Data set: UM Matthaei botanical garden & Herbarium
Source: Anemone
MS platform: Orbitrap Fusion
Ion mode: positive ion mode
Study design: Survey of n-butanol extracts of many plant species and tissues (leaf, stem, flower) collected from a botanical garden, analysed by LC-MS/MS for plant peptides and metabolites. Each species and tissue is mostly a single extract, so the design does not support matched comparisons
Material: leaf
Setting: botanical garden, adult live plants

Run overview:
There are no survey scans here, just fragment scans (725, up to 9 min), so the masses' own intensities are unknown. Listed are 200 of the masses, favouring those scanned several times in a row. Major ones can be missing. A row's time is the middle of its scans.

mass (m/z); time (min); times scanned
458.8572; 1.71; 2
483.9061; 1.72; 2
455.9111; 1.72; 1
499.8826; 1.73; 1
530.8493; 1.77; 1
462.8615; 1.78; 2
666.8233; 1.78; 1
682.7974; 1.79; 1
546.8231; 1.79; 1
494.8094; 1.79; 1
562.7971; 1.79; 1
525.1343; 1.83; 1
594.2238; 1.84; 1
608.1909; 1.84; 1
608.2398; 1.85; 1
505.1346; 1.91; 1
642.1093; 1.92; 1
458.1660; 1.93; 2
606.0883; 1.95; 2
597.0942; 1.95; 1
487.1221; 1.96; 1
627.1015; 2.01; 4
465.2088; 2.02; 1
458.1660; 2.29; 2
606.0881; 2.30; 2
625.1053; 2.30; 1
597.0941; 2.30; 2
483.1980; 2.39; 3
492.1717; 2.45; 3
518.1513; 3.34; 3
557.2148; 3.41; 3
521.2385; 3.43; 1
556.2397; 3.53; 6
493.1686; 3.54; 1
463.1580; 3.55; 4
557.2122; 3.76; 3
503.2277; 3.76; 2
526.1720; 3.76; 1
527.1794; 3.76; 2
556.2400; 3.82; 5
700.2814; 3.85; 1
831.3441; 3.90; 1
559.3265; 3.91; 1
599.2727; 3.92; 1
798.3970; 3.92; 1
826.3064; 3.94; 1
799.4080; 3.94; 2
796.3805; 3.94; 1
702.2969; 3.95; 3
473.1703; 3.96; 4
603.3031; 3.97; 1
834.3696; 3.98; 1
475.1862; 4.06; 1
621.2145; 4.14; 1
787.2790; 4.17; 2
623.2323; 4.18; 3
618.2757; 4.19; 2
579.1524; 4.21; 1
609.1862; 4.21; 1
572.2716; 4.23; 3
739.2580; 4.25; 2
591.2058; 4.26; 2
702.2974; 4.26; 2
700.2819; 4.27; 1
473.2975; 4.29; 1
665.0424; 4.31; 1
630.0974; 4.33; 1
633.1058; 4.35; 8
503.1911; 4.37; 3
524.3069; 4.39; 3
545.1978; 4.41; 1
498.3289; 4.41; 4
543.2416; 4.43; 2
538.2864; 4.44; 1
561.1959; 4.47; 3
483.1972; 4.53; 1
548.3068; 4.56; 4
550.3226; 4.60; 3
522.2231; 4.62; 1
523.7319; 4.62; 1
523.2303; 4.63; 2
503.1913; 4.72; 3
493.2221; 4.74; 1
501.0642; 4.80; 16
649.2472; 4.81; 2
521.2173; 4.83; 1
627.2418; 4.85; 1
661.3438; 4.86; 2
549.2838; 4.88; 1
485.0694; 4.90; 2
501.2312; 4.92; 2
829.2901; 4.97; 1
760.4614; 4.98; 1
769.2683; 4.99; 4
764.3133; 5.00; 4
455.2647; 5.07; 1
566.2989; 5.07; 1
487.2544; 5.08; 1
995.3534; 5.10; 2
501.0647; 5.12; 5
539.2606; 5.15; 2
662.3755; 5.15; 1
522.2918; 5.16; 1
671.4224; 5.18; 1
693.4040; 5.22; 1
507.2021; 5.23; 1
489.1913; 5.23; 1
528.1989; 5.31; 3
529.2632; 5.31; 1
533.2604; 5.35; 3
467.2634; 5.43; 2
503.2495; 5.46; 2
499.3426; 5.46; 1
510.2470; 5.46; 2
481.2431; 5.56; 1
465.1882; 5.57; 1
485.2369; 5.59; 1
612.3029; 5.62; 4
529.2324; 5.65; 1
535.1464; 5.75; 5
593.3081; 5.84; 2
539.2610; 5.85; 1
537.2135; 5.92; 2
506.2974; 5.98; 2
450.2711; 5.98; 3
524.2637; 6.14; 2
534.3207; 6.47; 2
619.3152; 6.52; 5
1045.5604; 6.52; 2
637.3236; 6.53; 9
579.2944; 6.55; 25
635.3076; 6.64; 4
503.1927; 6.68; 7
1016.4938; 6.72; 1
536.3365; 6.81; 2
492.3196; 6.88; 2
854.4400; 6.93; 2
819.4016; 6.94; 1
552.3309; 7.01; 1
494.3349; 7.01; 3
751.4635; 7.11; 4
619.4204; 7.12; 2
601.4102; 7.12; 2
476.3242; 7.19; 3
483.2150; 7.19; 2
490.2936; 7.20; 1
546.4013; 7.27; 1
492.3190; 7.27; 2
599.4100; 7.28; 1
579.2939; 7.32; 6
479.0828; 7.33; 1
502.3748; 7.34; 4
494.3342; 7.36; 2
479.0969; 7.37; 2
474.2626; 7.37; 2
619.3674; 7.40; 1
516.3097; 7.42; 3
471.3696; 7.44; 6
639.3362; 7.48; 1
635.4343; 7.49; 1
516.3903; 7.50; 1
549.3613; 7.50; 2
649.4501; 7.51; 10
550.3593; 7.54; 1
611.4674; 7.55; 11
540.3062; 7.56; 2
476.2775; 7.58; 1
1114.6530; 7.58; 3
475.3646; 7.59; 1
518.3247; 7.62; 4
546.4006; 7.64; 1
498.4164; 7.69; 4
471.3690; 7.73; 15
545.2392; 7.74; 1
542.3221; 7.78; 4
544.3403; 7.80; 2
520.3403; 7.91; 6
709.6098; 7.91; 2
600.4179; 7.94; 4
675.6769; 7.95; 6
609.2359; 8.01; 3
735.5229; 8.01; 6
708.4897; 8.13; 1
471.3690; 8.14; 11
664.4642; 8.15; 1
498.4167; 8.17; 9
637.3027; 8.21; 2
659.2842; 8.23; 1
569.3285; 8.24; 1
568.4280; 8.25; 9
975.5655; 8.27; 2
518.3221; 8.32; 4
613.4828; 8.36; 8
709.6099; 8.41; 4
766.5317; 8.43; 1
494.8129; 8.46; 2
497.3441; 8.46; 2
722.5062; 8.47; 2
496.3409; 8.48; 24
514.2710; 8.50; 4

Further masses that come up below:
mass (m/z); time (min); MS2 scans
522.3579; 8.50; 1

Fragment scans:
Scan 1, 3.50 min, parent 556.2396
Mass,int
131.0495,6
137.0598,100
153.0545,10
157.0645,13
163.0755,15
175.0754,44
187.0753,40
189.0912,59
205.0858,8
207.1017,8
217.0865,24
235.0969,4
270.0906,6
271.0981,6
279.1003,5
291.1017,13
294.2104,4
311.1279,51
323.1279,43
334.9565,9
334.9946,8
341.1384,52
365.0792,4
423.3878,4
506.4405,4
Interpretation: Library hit: COc1cc(C(O)C2COC(c3ccc(OC4OC(CO)C(O)C(O)C4O)c(OC)c3)C2CO)ccc1O; C26H34O12; [M+NH4]+. Stereochemistry is not determined.
Fragment ions: 291.1017 C19H15O3+; 217.0865 C13H13O3+; 207.1017 C12H15O3+; 205.0858 C12H13O3+; 189.0912 C12H13O2+; 187.0753 C12H11O2+; 175.0754 C11H11O2+; 163.0755 C10H11O2+; 157.0645 C11H9O+; 153.0545 C8H9O3+; 137.0598 C8H9O2+

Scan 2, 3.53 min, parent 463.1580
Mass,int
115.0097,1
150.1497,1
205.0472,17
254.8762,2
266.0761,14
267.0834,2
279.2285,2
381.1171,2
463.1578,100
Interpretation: Tentatively COc1cc(C(O)C(CO)Oc2c(OC)cc(C(O)C(O)CO)cc2OC)ccc1O (C21H28O10, [M+Na]+). (p = 0.59).
Fragment ions: 463.1578 precursor; 381.1171 C16H22NaO9+ (loss of C5H6O); 266.0761 C11H15NaO6+•; 205.0472 C9H10NaO4+
Chance of each structure for C21H28O10 [M+Na]+: COc1cc(C(O)C(CO)Oc2c(OC)cc(C(O)C(O)CO)cc2OC)ccc1O, p=0.59; not listed, p=0.41

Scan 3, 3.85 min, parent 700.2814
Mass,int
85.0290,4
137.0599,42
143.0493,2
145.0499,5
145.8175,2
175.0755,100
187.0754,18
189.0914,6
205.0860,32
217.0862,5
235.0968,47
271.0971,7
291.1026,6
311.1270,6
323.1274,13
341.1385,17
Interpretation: Level 2: Pinoresinol diglucoside | C32H42O16 | [M+NH4]+ | C1(c2ccc(OC3OC(CO)C(O)C(O)C3O)c(OC)c2)OCC2C(c3ccc(OC4OC(CO)C(O)C(O)C4O)c(OC)c3)OCC12 Isomers are not excluded.
Fragment ions: 341.1385 C20H21O5+; 323.1274 C20H19O4+; 291.1026 C19H15O3+; 271.0971 C16H15O4+; 235.0968 C13H15O4+; 217.0862 C13H13O3+; 205.0860 C12H13O3+; 189.0914 C12H13O2+; 187.0754 C12H11O2+; 175.0755 C11H11O2+; 143.0493 C10H7O+; 137.0599 C8H9O2+; 85.0290 C4H5O2+

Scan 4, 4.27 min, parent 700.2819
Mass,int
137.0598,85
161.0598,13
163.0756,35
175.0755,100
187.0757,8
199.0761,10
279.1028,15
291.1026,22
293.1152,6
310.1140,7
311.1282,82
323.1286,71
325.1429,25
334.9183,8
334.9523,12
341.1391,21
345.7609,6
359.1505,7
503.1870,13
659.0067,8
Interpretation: [M+NH4]+ of C32H42O16; a weak lead is COc1cc(C2Oc3c(OC)cc(C=CCOC4OC(CO)C(O)C(O)C4O)cc3C2CO)ccc1OC1OC(CO)C(O)C(O)C1O or something close to it. (p = 0.52).
Fragment ions: 359.1505 C20H23O6+; 341.1391 C20H21O5+; 323.1286 C20H19O4+; 311.1282 C19H19O4+; 310.1140 C11H20NO9+; 291.1026 C19H15O3+; 279.1028 C18H15O3+; 199.0761 C13H11O2+; 187.0757 C12H11O2+; 175.0755 C11H11O2+; 163.0756 C10H11O2+; 161.0598 C10H9O2+; 137.0598 C8H9O2+

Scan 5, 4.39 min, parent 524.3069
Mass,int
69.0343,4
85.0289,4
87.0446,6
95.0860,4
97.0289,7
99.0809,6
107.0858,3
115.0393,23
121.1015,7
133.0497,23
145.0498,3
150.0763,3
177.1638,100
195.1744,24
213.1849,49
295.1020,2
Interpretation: C24H42O11, [M+NH4]+: CC(O)C=CC1C(C)CC(OC2OC(COC3OCC(O)(CO)C3O)C(O)C(O)C2O)CC1(C)C or an isomer (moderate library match).
Fragment ions: 295.1020 C11H19O9+; 195.1744 C13H23O+; 177.1638 C13H21+; 150.0763 C5H12NO4+; 145.0498 C6H9O4+; 133.0497 C5H9O4+; 121.1015 C9H13+; 115.0393 C5H7O3+; 97.0289 C5H5O2+; 87.0446 C4H7O2+; 85.0289 C4H5O2+

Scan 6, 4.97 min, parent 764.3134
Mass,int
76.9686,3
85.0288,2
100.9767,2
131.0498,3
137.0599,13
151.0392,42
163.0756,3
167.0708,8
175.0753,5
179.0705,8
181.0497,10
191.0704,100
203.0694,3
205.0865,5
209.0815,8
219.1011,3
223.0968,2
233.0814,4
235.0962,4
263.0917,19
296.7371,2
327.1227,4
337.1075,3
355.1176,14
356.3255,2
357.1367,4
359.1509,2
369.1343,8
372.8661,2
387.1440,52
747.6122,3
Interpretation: [M+NH4]+ of C37H46O16; a weak lead is COc1cc(C2OC(c3cc(OC)c(OC(CO)C(O)c4ccc(OC5OC(CO)C(O)C(O)C5O)c(OC)c4)c(OC)c3)C3COCC23)ccc1O or something close to it. (p = 0.52). Class: Lignan glycosides.
Fragment ions: 387.1440 C21H23O7+; 369.1343 C21H21O6+; 355.1176 C20H19O6+; 327.1227 C19H19O5+; 263.0917 C14H15O5+; 235.0962 C13H15O4+; 233.0814 C13H13O4+; 209.0815 C11H13O4+; 205.0865 C12H13O3+; 191.0704 C11H11O3+; 181.0497 C9H9O4+; 179.0705 C10H11O3+; 175.0753 C11H11O2+; 167.0708 C9H11O3+; 151.0392 C8H7O3+; 137.0599 C8H9O2+

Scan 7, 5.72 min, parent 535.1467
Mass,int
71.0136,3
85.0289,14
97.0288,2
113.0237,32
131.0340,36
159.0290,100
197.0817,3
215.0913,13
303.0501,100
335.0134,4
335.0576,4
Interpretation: [M+H]+ of C25H26O13; a weak lead is Parthenosin, CCCCOC(=O)C1OC(Oc2c(-c3ccc(O)c(O)c3)oc3cc(O)cc(O)c3c2=O)C(O)C(O)C1O or something close to it. (p = 0.68). Class: Flavonoids.
Fragment ions: 303.0501 C15H11O7+; 215.0913 C10H15O5+; 159.0290 C6H7O5+; 131.0340 C5H7O4+; 113.0237 C5H5O3+; 85.0289 C4H5O2+

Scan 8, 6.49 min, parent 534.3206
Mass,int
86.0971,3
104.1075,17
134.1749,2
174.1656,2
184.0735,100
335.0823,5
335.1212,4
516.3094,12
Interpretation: [M+H]+ of PC 18:2, C26H48NO8P. (p = 0.91).
Fragment ions: 516.3094 C26H47NO7P+ (loss of H2O); 184.0735 C5H15NO4P+; 104.1075 C5H14NO+

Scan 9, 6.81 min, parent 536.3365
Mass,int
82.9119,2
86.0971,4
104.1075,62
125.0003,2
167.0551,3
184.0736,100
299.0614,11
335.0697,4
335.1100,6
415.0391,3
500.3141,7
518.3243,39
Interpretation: Tentatively the lipid LPC 18:2;O (C26H50NO8P, [M+H]+). (p = 0.93).
Fragment ions: 518.3243 C26H49NO7P+ (loss of H2O); 500.3141 C26H47NO6P+ (loss of 2 H2O); 184.0736 C5H15NO4P+; 104.1075 C5H14NO+; 86.0971 C5H12N+

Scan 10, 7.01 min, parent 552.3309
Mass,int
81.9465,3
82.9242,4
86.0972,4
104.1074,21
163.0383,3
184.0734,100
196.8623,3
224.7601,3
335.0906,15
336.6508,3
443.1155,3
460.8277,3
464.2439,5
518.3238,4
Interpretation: Tentatively the lipid LPC 18:2;O2 (C26H50NO9P, [M+H]+). (p = 0.87).
Fragment ions: 184.0734 C5H15NO4P+; 104.1074 C5H14NO+

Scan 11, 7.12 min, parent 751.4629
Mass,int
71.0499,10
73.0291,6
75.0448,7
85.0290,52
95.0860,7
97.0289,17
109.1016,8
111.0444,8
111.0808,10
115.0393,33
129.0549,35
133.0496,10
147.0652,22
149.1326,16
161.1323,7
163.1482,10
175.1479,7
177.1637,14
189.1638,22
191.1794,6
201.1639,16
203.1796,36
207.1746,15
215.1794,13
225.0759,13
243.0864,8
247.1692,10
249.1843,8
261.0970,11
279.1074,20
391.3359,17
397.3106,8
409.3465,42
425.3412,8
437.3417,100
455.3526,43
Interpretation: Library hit: alpha-Hederin; C41H66O12; [M+H]+; CC1OC(OC2C(OC3CCC4(C)C(CCC5(C)C4CC=C4C6CC(C)(C)CCC6(C(=O)O)CCC45C)C3(C)CO)OCC(O)C2O)C(O)C(O)C1O. Isomers are not excluded.
Fragment ions: 455.3526 C30H47O3+; 437.3417 C30H45O2+; 409.3465 C29H45O+; 279.1074 C11H19O8+; 247.1692 C16H23O2+; 243.0864 C11H15O6+; 225.0759 C11H13O5+; 215.1794 C16H23+; 207.1746 C14H23O+; 203.1796 C15H23+; 201.1639 C15H21+; 191.1794 C14H23+; 189.1638 C14H21+; 177.1637 C13H21+; 149.1326 C11H17+; 147.0652 C6H11O4+; 129.0549 C6H9O3+; 115.0393 C5H7O3+; 111.0808 C7H11O+; 111.0444 C6H7O2+; 109.1016 C8H13+; 97.0289 C5H5O2+; 85.0290 C4H5O2+; 71.0499 C4H7O+

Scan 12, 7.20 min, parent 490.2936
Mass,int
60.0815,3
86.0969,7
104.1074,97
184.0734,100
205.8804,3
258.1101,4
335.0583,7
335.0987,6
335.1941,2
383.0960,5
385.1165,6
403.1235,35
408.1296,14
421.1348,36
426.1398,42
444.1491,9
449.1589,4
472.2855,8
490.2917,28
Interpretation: LPC 16:3, C24H44NO7P, [M+H]+; lysophosphatidylcholine by its class-specific fragments.
Fragment ions: 490.2917 precursor; 184.0734 C5H15NO4P+; 104.1074 C5H14NO+; 86.0969 C5H12N+

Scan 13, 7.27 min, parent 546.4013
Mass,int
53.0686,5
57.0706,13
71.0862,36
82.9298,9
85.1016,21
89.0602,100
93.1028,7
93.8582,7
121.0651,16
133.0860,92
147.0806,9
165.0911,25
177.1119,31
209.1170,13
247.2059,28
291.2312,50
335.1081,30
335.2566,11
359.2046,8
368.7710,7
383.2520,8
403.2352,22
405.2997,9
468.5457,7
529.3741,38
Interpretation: [M+NH4]+ of C29H52O8; a weak lead is CCCCCCCCCc1ccc(OCCOCCOCCOCCOCCOCCOCCO)cc1 or something close to it. (p = 0.52). Class: Benzene and substituted derivatives.
Fragment ions: 529.3741 C29H53O8+ (loss of NH3); 247.2059 C17H27O+; 209.1170 C12H17O3+; 165.0911 C10H13O2+; 147.0806 C10H11O+; 121.0651 C8H9O+; 85.1016 C6H13+; 71.0862 C5H11+; 57.0706 C4H9+
Chance of each structure for C29H52O8 [M+NH4]+: CCCCCCCCCc1ccc(OCCOCCOCCOCCOCCOCCOCCO)cc1, p=0.21; CCCCCCC(C)(C)c1ccc(OCCOCCOCCOCCOCCOCCOCCO)cc1, p=0.18; not listed, p=0.61

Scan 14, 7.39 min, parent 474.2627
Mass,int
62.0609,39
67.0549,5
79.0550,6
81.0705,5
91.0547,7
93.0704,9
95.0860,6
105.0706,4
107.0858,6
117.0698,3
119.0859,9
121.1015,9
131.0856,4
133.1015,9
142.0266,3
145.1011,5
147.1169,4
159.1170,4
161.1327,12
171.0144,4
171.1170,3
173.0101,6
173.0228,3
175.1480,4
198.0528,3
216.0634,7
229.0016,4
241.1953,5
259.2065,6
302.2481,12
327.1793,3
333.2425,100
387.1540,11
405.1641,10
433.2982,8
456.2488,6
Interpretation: Level 3: LPE 18:4 | C23H40NO7P | [M+H]+. Double-bond position and branching are not determined.
Fragment ions: 333.2425 C21H33O3+; 302.2481 C20H32NO+; 259.2065 C18H27O+; 241.1953 C18H25+; 216.0634 C5H15NO6P+; 175.1480 C13H19+; 161.1327 C12H17+; 159.1170 C12H15+; 145.1011 C11H13+; 133.1015 C10H13+; 131.0856 C10H11+; 121.1015 C9H13+; 119.0859 C9H11+; 107.0858 C8H11+; 95.0860 C7H11+; 93.0704 C7H9+; 91.0547 C7H7+; 81.0705 C6H9+; 79.0550 C6H7+; 67.0549 C5H7+; 62.0609 C2H8NO+

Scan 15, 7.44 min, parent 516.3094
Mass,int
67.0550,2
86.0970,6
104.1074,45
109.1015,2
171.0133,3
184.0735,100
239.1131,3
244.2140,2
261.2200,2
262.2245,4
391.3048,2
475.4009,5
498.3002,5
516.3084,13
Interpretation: lysophosphatidylcholine; LPC 18:4; C26H46NO7P; [M+H]+.
Fragment ions: 516.3084 precursor; 498.3002 C26H45NO6P+ (loss of H2O); 184.0735 C5H15NO4P+; 104.1074 C5H14NO+; 86.0970 C5H12N+

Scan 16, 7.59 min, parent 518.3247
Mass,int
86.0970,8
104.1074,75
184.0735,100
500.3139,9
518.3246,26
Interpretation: LPC 18:3, C26H48NO7P, [M+H]+; lysophosphatidylcholine by its class-specific fragments.
Fragment ions: 518.3246 precursor; 500.3139 C26H47NO6P+ (loss of H2O); 184.0735 C5H15NO4P+; 104.1074 C5H14NO+; 86.0970 C5H12N+

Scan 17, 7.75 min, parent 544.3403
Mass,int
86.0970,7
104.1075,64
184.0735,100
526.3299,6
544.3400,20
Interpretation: lysophosphatidylcholine; LPC 20:4; C28H50NO7P; [M+H]+. The chain is known only by its carbons and double bonds.
Fragment ions: 544.3400 precursor; 526.3299 C28H49NO6P+ (loss of H2O); 184.0735 C5H15NO4P+; 104.1075 C5H14NO+; 86.0970 C5H12N+

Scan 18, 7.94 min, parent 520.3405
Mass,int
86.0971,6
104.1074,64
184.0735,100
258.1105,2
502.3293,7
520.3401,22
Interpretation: lysophosphatidylcholine; LPC 18:2; C26H50NO7P; [M+H]+.
Fragment ions: 520.3401 precursor; 502.3293 C26H49NO6P+ (loss of H2O); 184.0735 C5H15NO4P+; 104.1074 C5H14NO+; 86.0971 C5H12N+

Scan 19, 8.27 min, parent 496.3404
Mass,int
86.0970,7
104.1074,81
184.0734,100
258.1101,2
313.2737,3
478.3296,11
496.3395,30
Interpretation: Level 3: LPC 16:0 | C24H50NO7P | [M+H]+. Branching and the place of the chain on the backbone are not determined.
Fragment ions: 496.3395 precursor; 478.3296 C24H49NO6P+ (loss of H2O); 184.0734 C5H15NO4P+; 104.1074 C5H14NO+; 86.0970 C5H12N+

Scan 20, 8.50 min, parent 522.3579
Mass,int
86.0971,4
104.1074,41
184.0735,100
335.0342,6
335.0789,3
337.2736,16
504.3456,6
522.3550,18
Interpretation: lysophosphatidylcholine; LPC 18:1; C26H52NO7P; [M+H]+.
Fragment ions: 522.3550 precursor; 504.3456 C26H51NO6P+ (loss of H2O); 337.2736 C21H37O3+; 184.0735 C5H15NO4P+; 104.1074 C5H14NO+; 86.0971 C5H12N+

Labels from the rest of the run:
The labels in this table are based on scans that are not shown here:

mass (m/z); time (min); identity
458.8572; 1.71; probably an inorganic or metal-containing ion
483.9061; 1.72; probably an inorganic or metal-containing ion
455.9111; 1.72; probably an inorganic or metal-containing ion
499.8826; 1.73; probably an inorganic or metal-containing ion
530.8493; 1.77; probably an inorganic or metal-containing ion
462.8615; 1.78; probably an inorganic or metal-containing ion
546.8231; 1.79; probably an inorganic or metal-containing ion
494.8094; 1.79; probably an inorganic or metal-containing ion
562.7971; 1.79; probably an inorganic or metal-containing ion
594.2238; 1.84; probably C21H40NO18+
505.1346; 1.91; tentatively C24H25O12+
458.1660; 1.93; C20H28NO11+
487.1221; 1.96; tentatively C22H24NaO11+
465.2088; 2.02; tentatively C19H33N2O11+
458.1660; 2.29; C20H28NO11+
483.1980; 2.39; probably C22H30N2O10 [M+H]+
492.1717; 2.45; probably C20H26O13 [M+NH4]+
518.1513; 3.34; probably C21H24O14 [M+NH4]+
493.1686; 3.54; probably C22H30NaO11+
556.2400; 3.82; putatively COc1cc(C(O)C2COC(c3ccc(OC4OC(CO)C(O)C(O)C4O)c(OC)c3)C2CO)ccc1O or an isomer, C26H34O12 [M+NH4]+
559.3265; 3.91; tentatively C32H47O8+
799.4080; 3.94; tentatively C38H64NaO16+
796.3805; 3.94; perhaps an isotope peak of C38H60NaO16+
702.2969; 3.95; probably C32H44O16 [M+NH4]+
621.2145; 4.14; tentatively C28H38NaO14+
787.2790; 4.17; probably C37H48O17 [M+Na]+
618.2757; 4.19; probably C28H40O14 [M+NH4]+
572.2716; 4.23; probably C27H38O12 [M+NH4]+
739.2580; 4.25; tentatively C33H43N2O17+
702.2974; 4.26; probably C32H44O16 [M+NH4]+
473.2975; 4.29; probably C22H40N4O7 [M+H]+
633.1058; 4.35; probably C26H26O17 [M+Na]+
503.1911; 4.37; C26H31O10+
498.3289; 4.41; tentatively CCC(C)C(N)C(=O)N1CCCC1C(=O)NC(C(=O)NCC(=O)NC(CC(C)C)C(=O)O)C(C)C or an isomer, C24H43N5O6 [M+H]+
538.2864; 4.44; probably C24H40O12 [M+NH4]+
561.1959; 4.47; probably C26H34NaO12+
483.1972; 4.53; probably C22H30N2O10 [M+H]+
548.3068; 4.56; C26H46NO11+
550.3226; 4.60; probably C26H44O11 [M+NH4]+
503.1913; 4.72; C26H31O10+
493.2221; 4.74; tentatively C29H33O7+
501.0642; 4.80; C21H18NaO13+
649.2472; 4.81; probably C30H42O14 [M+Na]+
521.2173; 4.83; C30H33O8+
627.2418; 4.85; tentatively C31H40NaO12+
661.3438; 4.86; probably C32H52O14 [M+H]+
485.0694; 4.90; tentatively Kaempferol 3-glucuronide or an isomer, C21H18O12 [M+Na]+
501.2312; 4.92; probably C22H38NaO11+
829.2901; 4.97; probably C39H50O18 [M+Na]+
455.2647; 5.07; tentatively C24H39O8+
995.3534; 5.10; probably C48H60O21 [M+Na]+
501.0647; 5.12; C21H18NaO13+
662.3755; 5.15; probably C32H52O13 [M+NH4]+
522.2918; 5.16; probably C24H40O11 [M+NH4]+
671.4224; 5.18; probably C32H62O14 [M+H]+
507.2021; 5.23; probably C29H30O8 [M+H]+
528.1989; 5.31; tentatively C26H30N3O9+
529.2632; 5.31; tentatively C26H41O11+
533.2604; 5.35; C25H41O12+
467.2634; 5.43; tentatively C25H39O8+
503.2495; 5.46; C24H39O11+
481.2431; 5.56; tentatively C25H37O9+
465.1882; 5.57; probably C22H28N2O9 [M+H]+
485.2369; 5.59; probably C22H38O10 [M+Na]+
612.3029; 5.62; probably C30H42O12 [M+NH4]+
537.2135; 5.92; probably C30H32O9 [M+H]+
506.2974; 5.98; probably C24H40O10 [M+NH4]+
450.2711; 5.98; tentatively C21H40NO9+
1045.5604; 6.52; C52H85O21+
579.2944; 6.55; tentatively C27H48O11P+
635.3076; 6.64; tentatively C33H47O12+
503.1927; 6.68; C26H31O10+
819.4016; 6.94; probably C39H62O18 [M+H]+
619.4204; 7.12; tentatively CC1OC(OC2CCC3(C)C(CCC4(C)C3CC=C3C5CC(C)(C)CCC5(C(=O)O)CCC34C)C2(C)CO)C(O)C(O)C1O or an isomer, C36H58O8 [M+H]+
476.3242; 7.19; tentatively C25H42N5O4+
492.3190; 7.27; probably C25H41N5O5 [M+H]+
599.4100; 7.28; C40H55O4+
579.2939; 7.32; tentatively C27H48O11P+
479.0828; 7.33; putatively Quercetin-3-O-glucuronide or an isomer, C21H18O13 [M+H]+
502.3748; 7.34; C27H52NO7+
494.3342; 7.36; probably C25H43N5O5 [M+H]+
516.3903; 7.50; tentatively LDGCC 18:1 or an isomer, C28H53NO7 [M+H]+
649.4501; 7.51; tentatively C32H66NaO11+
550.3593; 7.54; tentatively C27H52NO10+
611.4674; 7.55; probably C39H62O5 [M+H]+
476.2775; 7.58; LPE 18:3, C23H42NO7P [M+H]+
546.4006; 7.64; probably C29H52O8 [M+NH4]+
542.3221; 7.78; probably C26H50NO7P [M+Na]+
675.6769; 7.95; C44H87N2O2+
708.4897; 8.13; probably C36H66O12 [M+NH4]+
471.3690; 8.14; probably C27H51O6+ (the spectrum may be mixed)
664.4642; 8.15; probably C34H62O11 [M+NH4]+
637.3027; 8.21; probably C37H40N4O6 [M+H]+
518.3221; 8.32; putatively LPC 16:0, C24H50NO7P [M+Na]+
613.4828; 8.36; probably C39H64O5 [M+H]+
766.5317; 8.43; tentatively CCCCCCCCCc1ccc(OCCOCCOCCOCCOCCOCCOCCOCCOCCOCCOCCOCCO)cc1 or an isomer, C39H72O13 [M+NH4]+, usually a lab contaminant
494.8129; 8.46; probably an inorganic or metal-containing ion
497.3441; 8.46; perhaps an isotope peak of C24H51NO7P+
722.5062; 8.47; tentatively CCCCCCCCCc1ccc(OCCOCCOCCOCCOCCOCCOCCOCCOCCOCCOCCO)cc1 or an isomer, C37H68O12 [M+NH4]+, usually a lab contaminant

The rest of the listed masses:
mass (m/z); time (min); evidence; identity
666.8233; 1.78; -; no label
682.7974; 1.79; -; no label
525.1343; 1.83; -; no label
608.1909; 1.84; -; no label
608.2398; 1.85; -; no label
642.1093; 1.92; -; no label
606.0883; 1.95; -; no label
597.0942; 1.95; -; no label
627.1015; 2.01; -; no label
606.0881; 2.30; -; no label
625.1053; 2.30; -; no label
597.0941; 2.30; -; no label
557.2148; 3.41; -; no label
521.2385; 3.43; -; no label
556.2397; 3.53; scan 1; putatively COc1cc(C(O)C2COC(c3ccc(OC4OC(CO)C(O)C(O)C4O)c(OC)c3)C2CO)ccc1O or an isomer, C26H34O12 [M+NH4]+
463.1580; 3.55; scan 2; tentatively COc1cc(C(O)C(CO)Oc2c(OC)cc(C(O)C(O)CO)cc2OC)ccc1O, C21H28O10 [M+Na]+
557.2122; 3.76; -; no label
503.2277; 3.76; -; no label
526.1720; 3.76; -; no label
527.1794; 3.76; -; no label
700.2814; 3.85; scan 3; putatively Pinoresinol diglucoside or an isomer, C32H42O16 [M+NH4]+
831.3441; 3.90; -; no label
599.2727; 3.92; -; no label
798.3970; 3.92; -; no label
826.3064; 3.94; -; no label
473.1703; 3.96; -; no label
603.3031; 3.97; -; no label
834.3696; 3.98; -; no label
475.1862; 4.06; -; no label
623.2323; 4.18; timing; probably [M+Na]+ of the molecule that gives 618.2757 (C28H40O14)
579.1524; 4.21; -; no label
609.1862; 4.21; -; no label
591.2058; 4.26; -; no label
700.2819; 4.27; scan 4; tentatively COc1cc(C2Oc3c(OC)cc(C=CCOC4OC(CO)C(O)C(O)C4O)cc3C2CO)ccc1OC1OC(CO)C(O)C(O)C1O or an isomer, C32H42O16 [M+NH4]+
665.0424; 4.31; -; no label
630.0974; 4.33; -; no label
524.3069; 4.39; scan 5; tentatively CC(O)C=CC1C(C)CC(OC2OC(COC3OCC(O)(CO)C3O)C(O)C(O)C2O)CC1(C)C or an isomer, C24H42O11 [M+NH4]+
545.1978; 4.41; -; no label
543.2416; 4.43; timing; probably [M+Na]+ of the molecule that gives 538.2864 (C24H40O12)
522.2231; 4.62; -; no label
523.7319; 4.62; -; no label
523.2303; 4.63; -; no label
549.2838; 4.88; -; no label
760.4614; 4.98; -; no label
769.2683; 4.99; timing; probably [M+Na]+ of the molecule that gives 764.3133 (C37H46O16)
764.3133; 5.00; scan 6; tentatively COc1cc(C2OC(c3cc(OC)c(OC(CO)C(O)c4ccc(OC5OC(CO)C(O)C(O)C5O)c(OC)c4)c(OC)c3)C3COCC23)ccc1O or an isomer, C37H46O16 [M+NH4]+
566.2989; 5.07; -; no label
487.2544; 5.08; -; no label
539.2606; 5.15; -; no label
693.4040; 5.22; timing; probably [M+Na]+ of the molecule that gives 671.4224 (C32H62O14)
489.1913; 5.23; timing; probably [M+H-H2O]+ of the molecule that gives 507.2021 (C29H30O8)
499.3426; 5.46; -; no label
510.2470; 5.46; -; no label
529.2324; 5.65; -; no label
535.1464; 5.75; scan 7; tentatively Parthenosin or an isomer, C25H26O13 [M+H]+
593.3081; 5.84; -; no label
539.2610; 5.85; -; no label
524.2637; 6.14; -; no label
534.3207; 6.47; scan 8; PC 18:2, C26H48NO8P [M+H]+
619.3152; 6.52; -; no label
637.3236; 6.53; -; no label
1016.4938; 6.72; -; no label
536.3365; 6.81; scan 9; tentatively LPC 18:2;O, C26H50NO8P [M+H]+
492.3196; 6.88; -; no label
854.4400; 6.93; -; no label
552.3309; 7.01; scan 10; tentatively LPC 18:2;O2, C26H50NO9P [M+H]+
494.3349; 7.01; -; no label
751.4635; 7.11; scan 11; putatively alpha-Hederin or an isomer, C41H66O12 [M+H]+
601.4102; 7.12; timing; probably [M+H-H2O]+ of the molecule that gives 619.4204 (C36H58O8)
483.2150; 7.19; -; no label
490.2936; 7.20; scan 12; LPC 16:3, C24H44NO7P [M+H]+
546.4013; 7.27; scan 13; tentatively CCCCCCCCCc1ccc(OCCOCCOCCOCCOCCOCCOCCO)cc1 or an isomer, C29H52O8 [M+NH4]+, usually a lab contaminant
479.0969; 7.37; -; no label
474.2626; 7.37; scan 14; LPE 18:4, C23H40NO7P [M+H]+
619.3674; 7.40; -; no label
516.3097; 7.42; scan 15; LPC 18:4, C26H46NO7P [M+H]+
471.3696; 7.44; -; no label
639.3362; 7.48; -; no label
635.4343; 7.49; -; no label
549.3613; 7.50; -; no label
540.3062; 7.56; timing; probably [M+Na]+ of the molecule that gives 518.3247 (LPC 18:3)
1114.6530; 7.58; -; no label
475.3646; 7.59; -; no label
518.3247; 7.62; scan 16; LPC 18:3, C26H48NO7P [M+H]+
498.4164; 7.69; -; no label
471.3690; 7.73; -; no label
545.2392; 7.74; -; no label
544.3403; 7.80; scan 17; LPC 20:4, C28H50NO7P [M+H]+
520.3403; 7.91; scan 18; LPC 18:2, C26H50NO7P [M+H]+
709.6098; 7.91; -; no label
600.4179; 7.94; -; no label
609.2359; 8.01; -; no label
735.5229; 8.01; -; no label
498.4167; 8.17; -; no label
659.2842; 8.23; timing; probably [M+Na]+ of the molecule that gives 637.3027 (C37H40N4O6)
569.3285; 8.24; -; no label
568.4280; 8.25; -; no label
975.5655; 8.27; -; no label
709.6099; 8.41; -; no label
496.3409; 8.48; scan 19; LPC 16:0, C24H50NO7P [M+H]+
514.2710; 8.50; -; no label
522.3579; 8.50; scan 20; LPC 18:1, C26H52NO7P [M+H]+

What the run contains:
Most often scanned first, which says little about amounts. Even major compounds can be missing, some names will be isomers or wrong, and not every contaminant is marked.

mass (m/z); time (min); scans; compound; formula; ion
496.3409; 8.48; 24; LPC 16:0; C24H50NO7P; [M+H]+
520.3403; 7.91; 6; LPC 18:2; C26H50NO7P; [M+H]+
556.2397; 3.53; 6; putatively COc1cc(C(O)C2COC(c3ccc(OC4OC(CO)C(O)C(O)C4O)c(OC)c3)C2CO)ccc1O or an isomer; C26H34O12; [M+NH4]+
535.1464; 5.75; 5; tentatively Parthenosin or an isomer; C25H26O13; [M+H]+
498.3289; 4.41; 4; tentatively CCC(C)C(N)C(=O)N1CCCC1C(=O)NC(C(=O)NCC(=O)NC(CC(C)C)C(=O)O)C(C)C or an isomer; C24H43N5O6; [M+H]+
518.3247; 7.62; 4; LPC 18:3; C26H48NO7P; [M+H]+
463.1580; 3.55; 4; tentatively COc1cc(C(O)C(CO)Oc2c(OC)cc(C(O)C(O)CO)cc2OC)ccc1O; C21H28O10; [M+Na]+
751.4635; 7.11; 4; putatively alpha-Hederin or an isomer; C41H66O12; [M+H]+
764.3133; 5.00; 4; tentatively COc1cc(C2OC(c3cc(OC)c(OC(CO)C(O)c4ccc(OC5OC(CO)C(O)C(O)C5O)c(OC)c4)c(OC)c3)C3COCC23)ccc1O or an isomer; C37H46O16; [M+NH4]+
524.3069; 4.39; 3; tentatively CC(O)C=CC1C(C)CC(OC2OC(COC3OCC(O)(CO)C3O)C(O)C(O)C2O)CC1(C)C or an isomer; C24H42O11; [M+NH4]+
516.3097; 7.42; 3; LPC 18:4; C26H46NO7P; [M+H]+
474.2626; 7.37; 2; LPE 18:4; C23H40NO7P; [M+H]+
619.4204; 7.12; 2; tentatively CC1OC(OC2CCC3(C)C(CCC4(C)C3CC=C3C5CC(C)(C)CCC5(C(=O)O)CCC34C)C2(C)CO)C(O)C(O)C1O or an isomer; C36H58O8; [M+H]+
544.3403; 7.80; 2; LPC 20:4; C28H50NO7P; [M+H]+
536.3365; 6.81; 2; tentatively LPC 18:2;O; C26H50NO8P; [M+H]+
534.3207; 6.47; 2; PC 18:2; C26H48NO8P; [M+H]+
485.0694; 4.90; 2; tentatively Kaempferol 3-glucuronide or an isomer; C21H18O12; [M+Na]+
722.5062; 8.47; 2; tentatively CCCCCCCCCc1ccc(OCCOCCOCCOCCOCCOCCOCCOCCOCCOCCOCCO)cc1 or an isomer, usually a lab contaminant; C37H68O12; [M+NH4]+
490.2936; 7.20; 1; LPC 16:3; C24H44NO7P; [M+H]+
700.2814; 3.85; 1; putatively Pinoresinol diglucoside or an isomer; C32H42O16; [M+NH4]+
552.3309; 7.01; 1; tentatively LPC 18:2;O2; C26H50NO9P; [M+H]+
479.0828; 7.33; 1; putatively Quercetin-3-O-glucuronide or an isomer; C21H18O13; [M+H]+
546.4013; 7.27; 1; tentatively CCCCCCCCCc1ccc(OCCOCCOCCOCCOCCOCCOCCO)cc1 or an isomer, usually a lab contaminant; C29H52O8; [M+NH4]+
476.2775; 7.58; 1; LPE 18:3; C23H42NO7P; [M+H]+
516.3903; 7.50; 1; tentatively LDGCC 18:1 or an isomer; C28H53NO7; [M+H]+
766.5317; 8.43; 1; tentatively CCCCCCCCCc1ccc(OCCOCCOCCOCCOCCOCCOCCOCCOCCOCCOCCOCCO)cc1 or an isomer, usually a lab contaminant; C39H72O13; [M+NH4]+
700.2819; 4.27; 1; tentatively COc1cc(C2Oc3c(OC)cc(C=CCOC4OC(CO)C(O)C(O)C4O)cc3C2CO)ccc1OC1OC(CO)C(O)C(O)C1O or an isomer; C32H42O16; [M+NH4]+
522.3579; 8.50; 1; LPC 18:1; C26H52NO7P; [M+H]+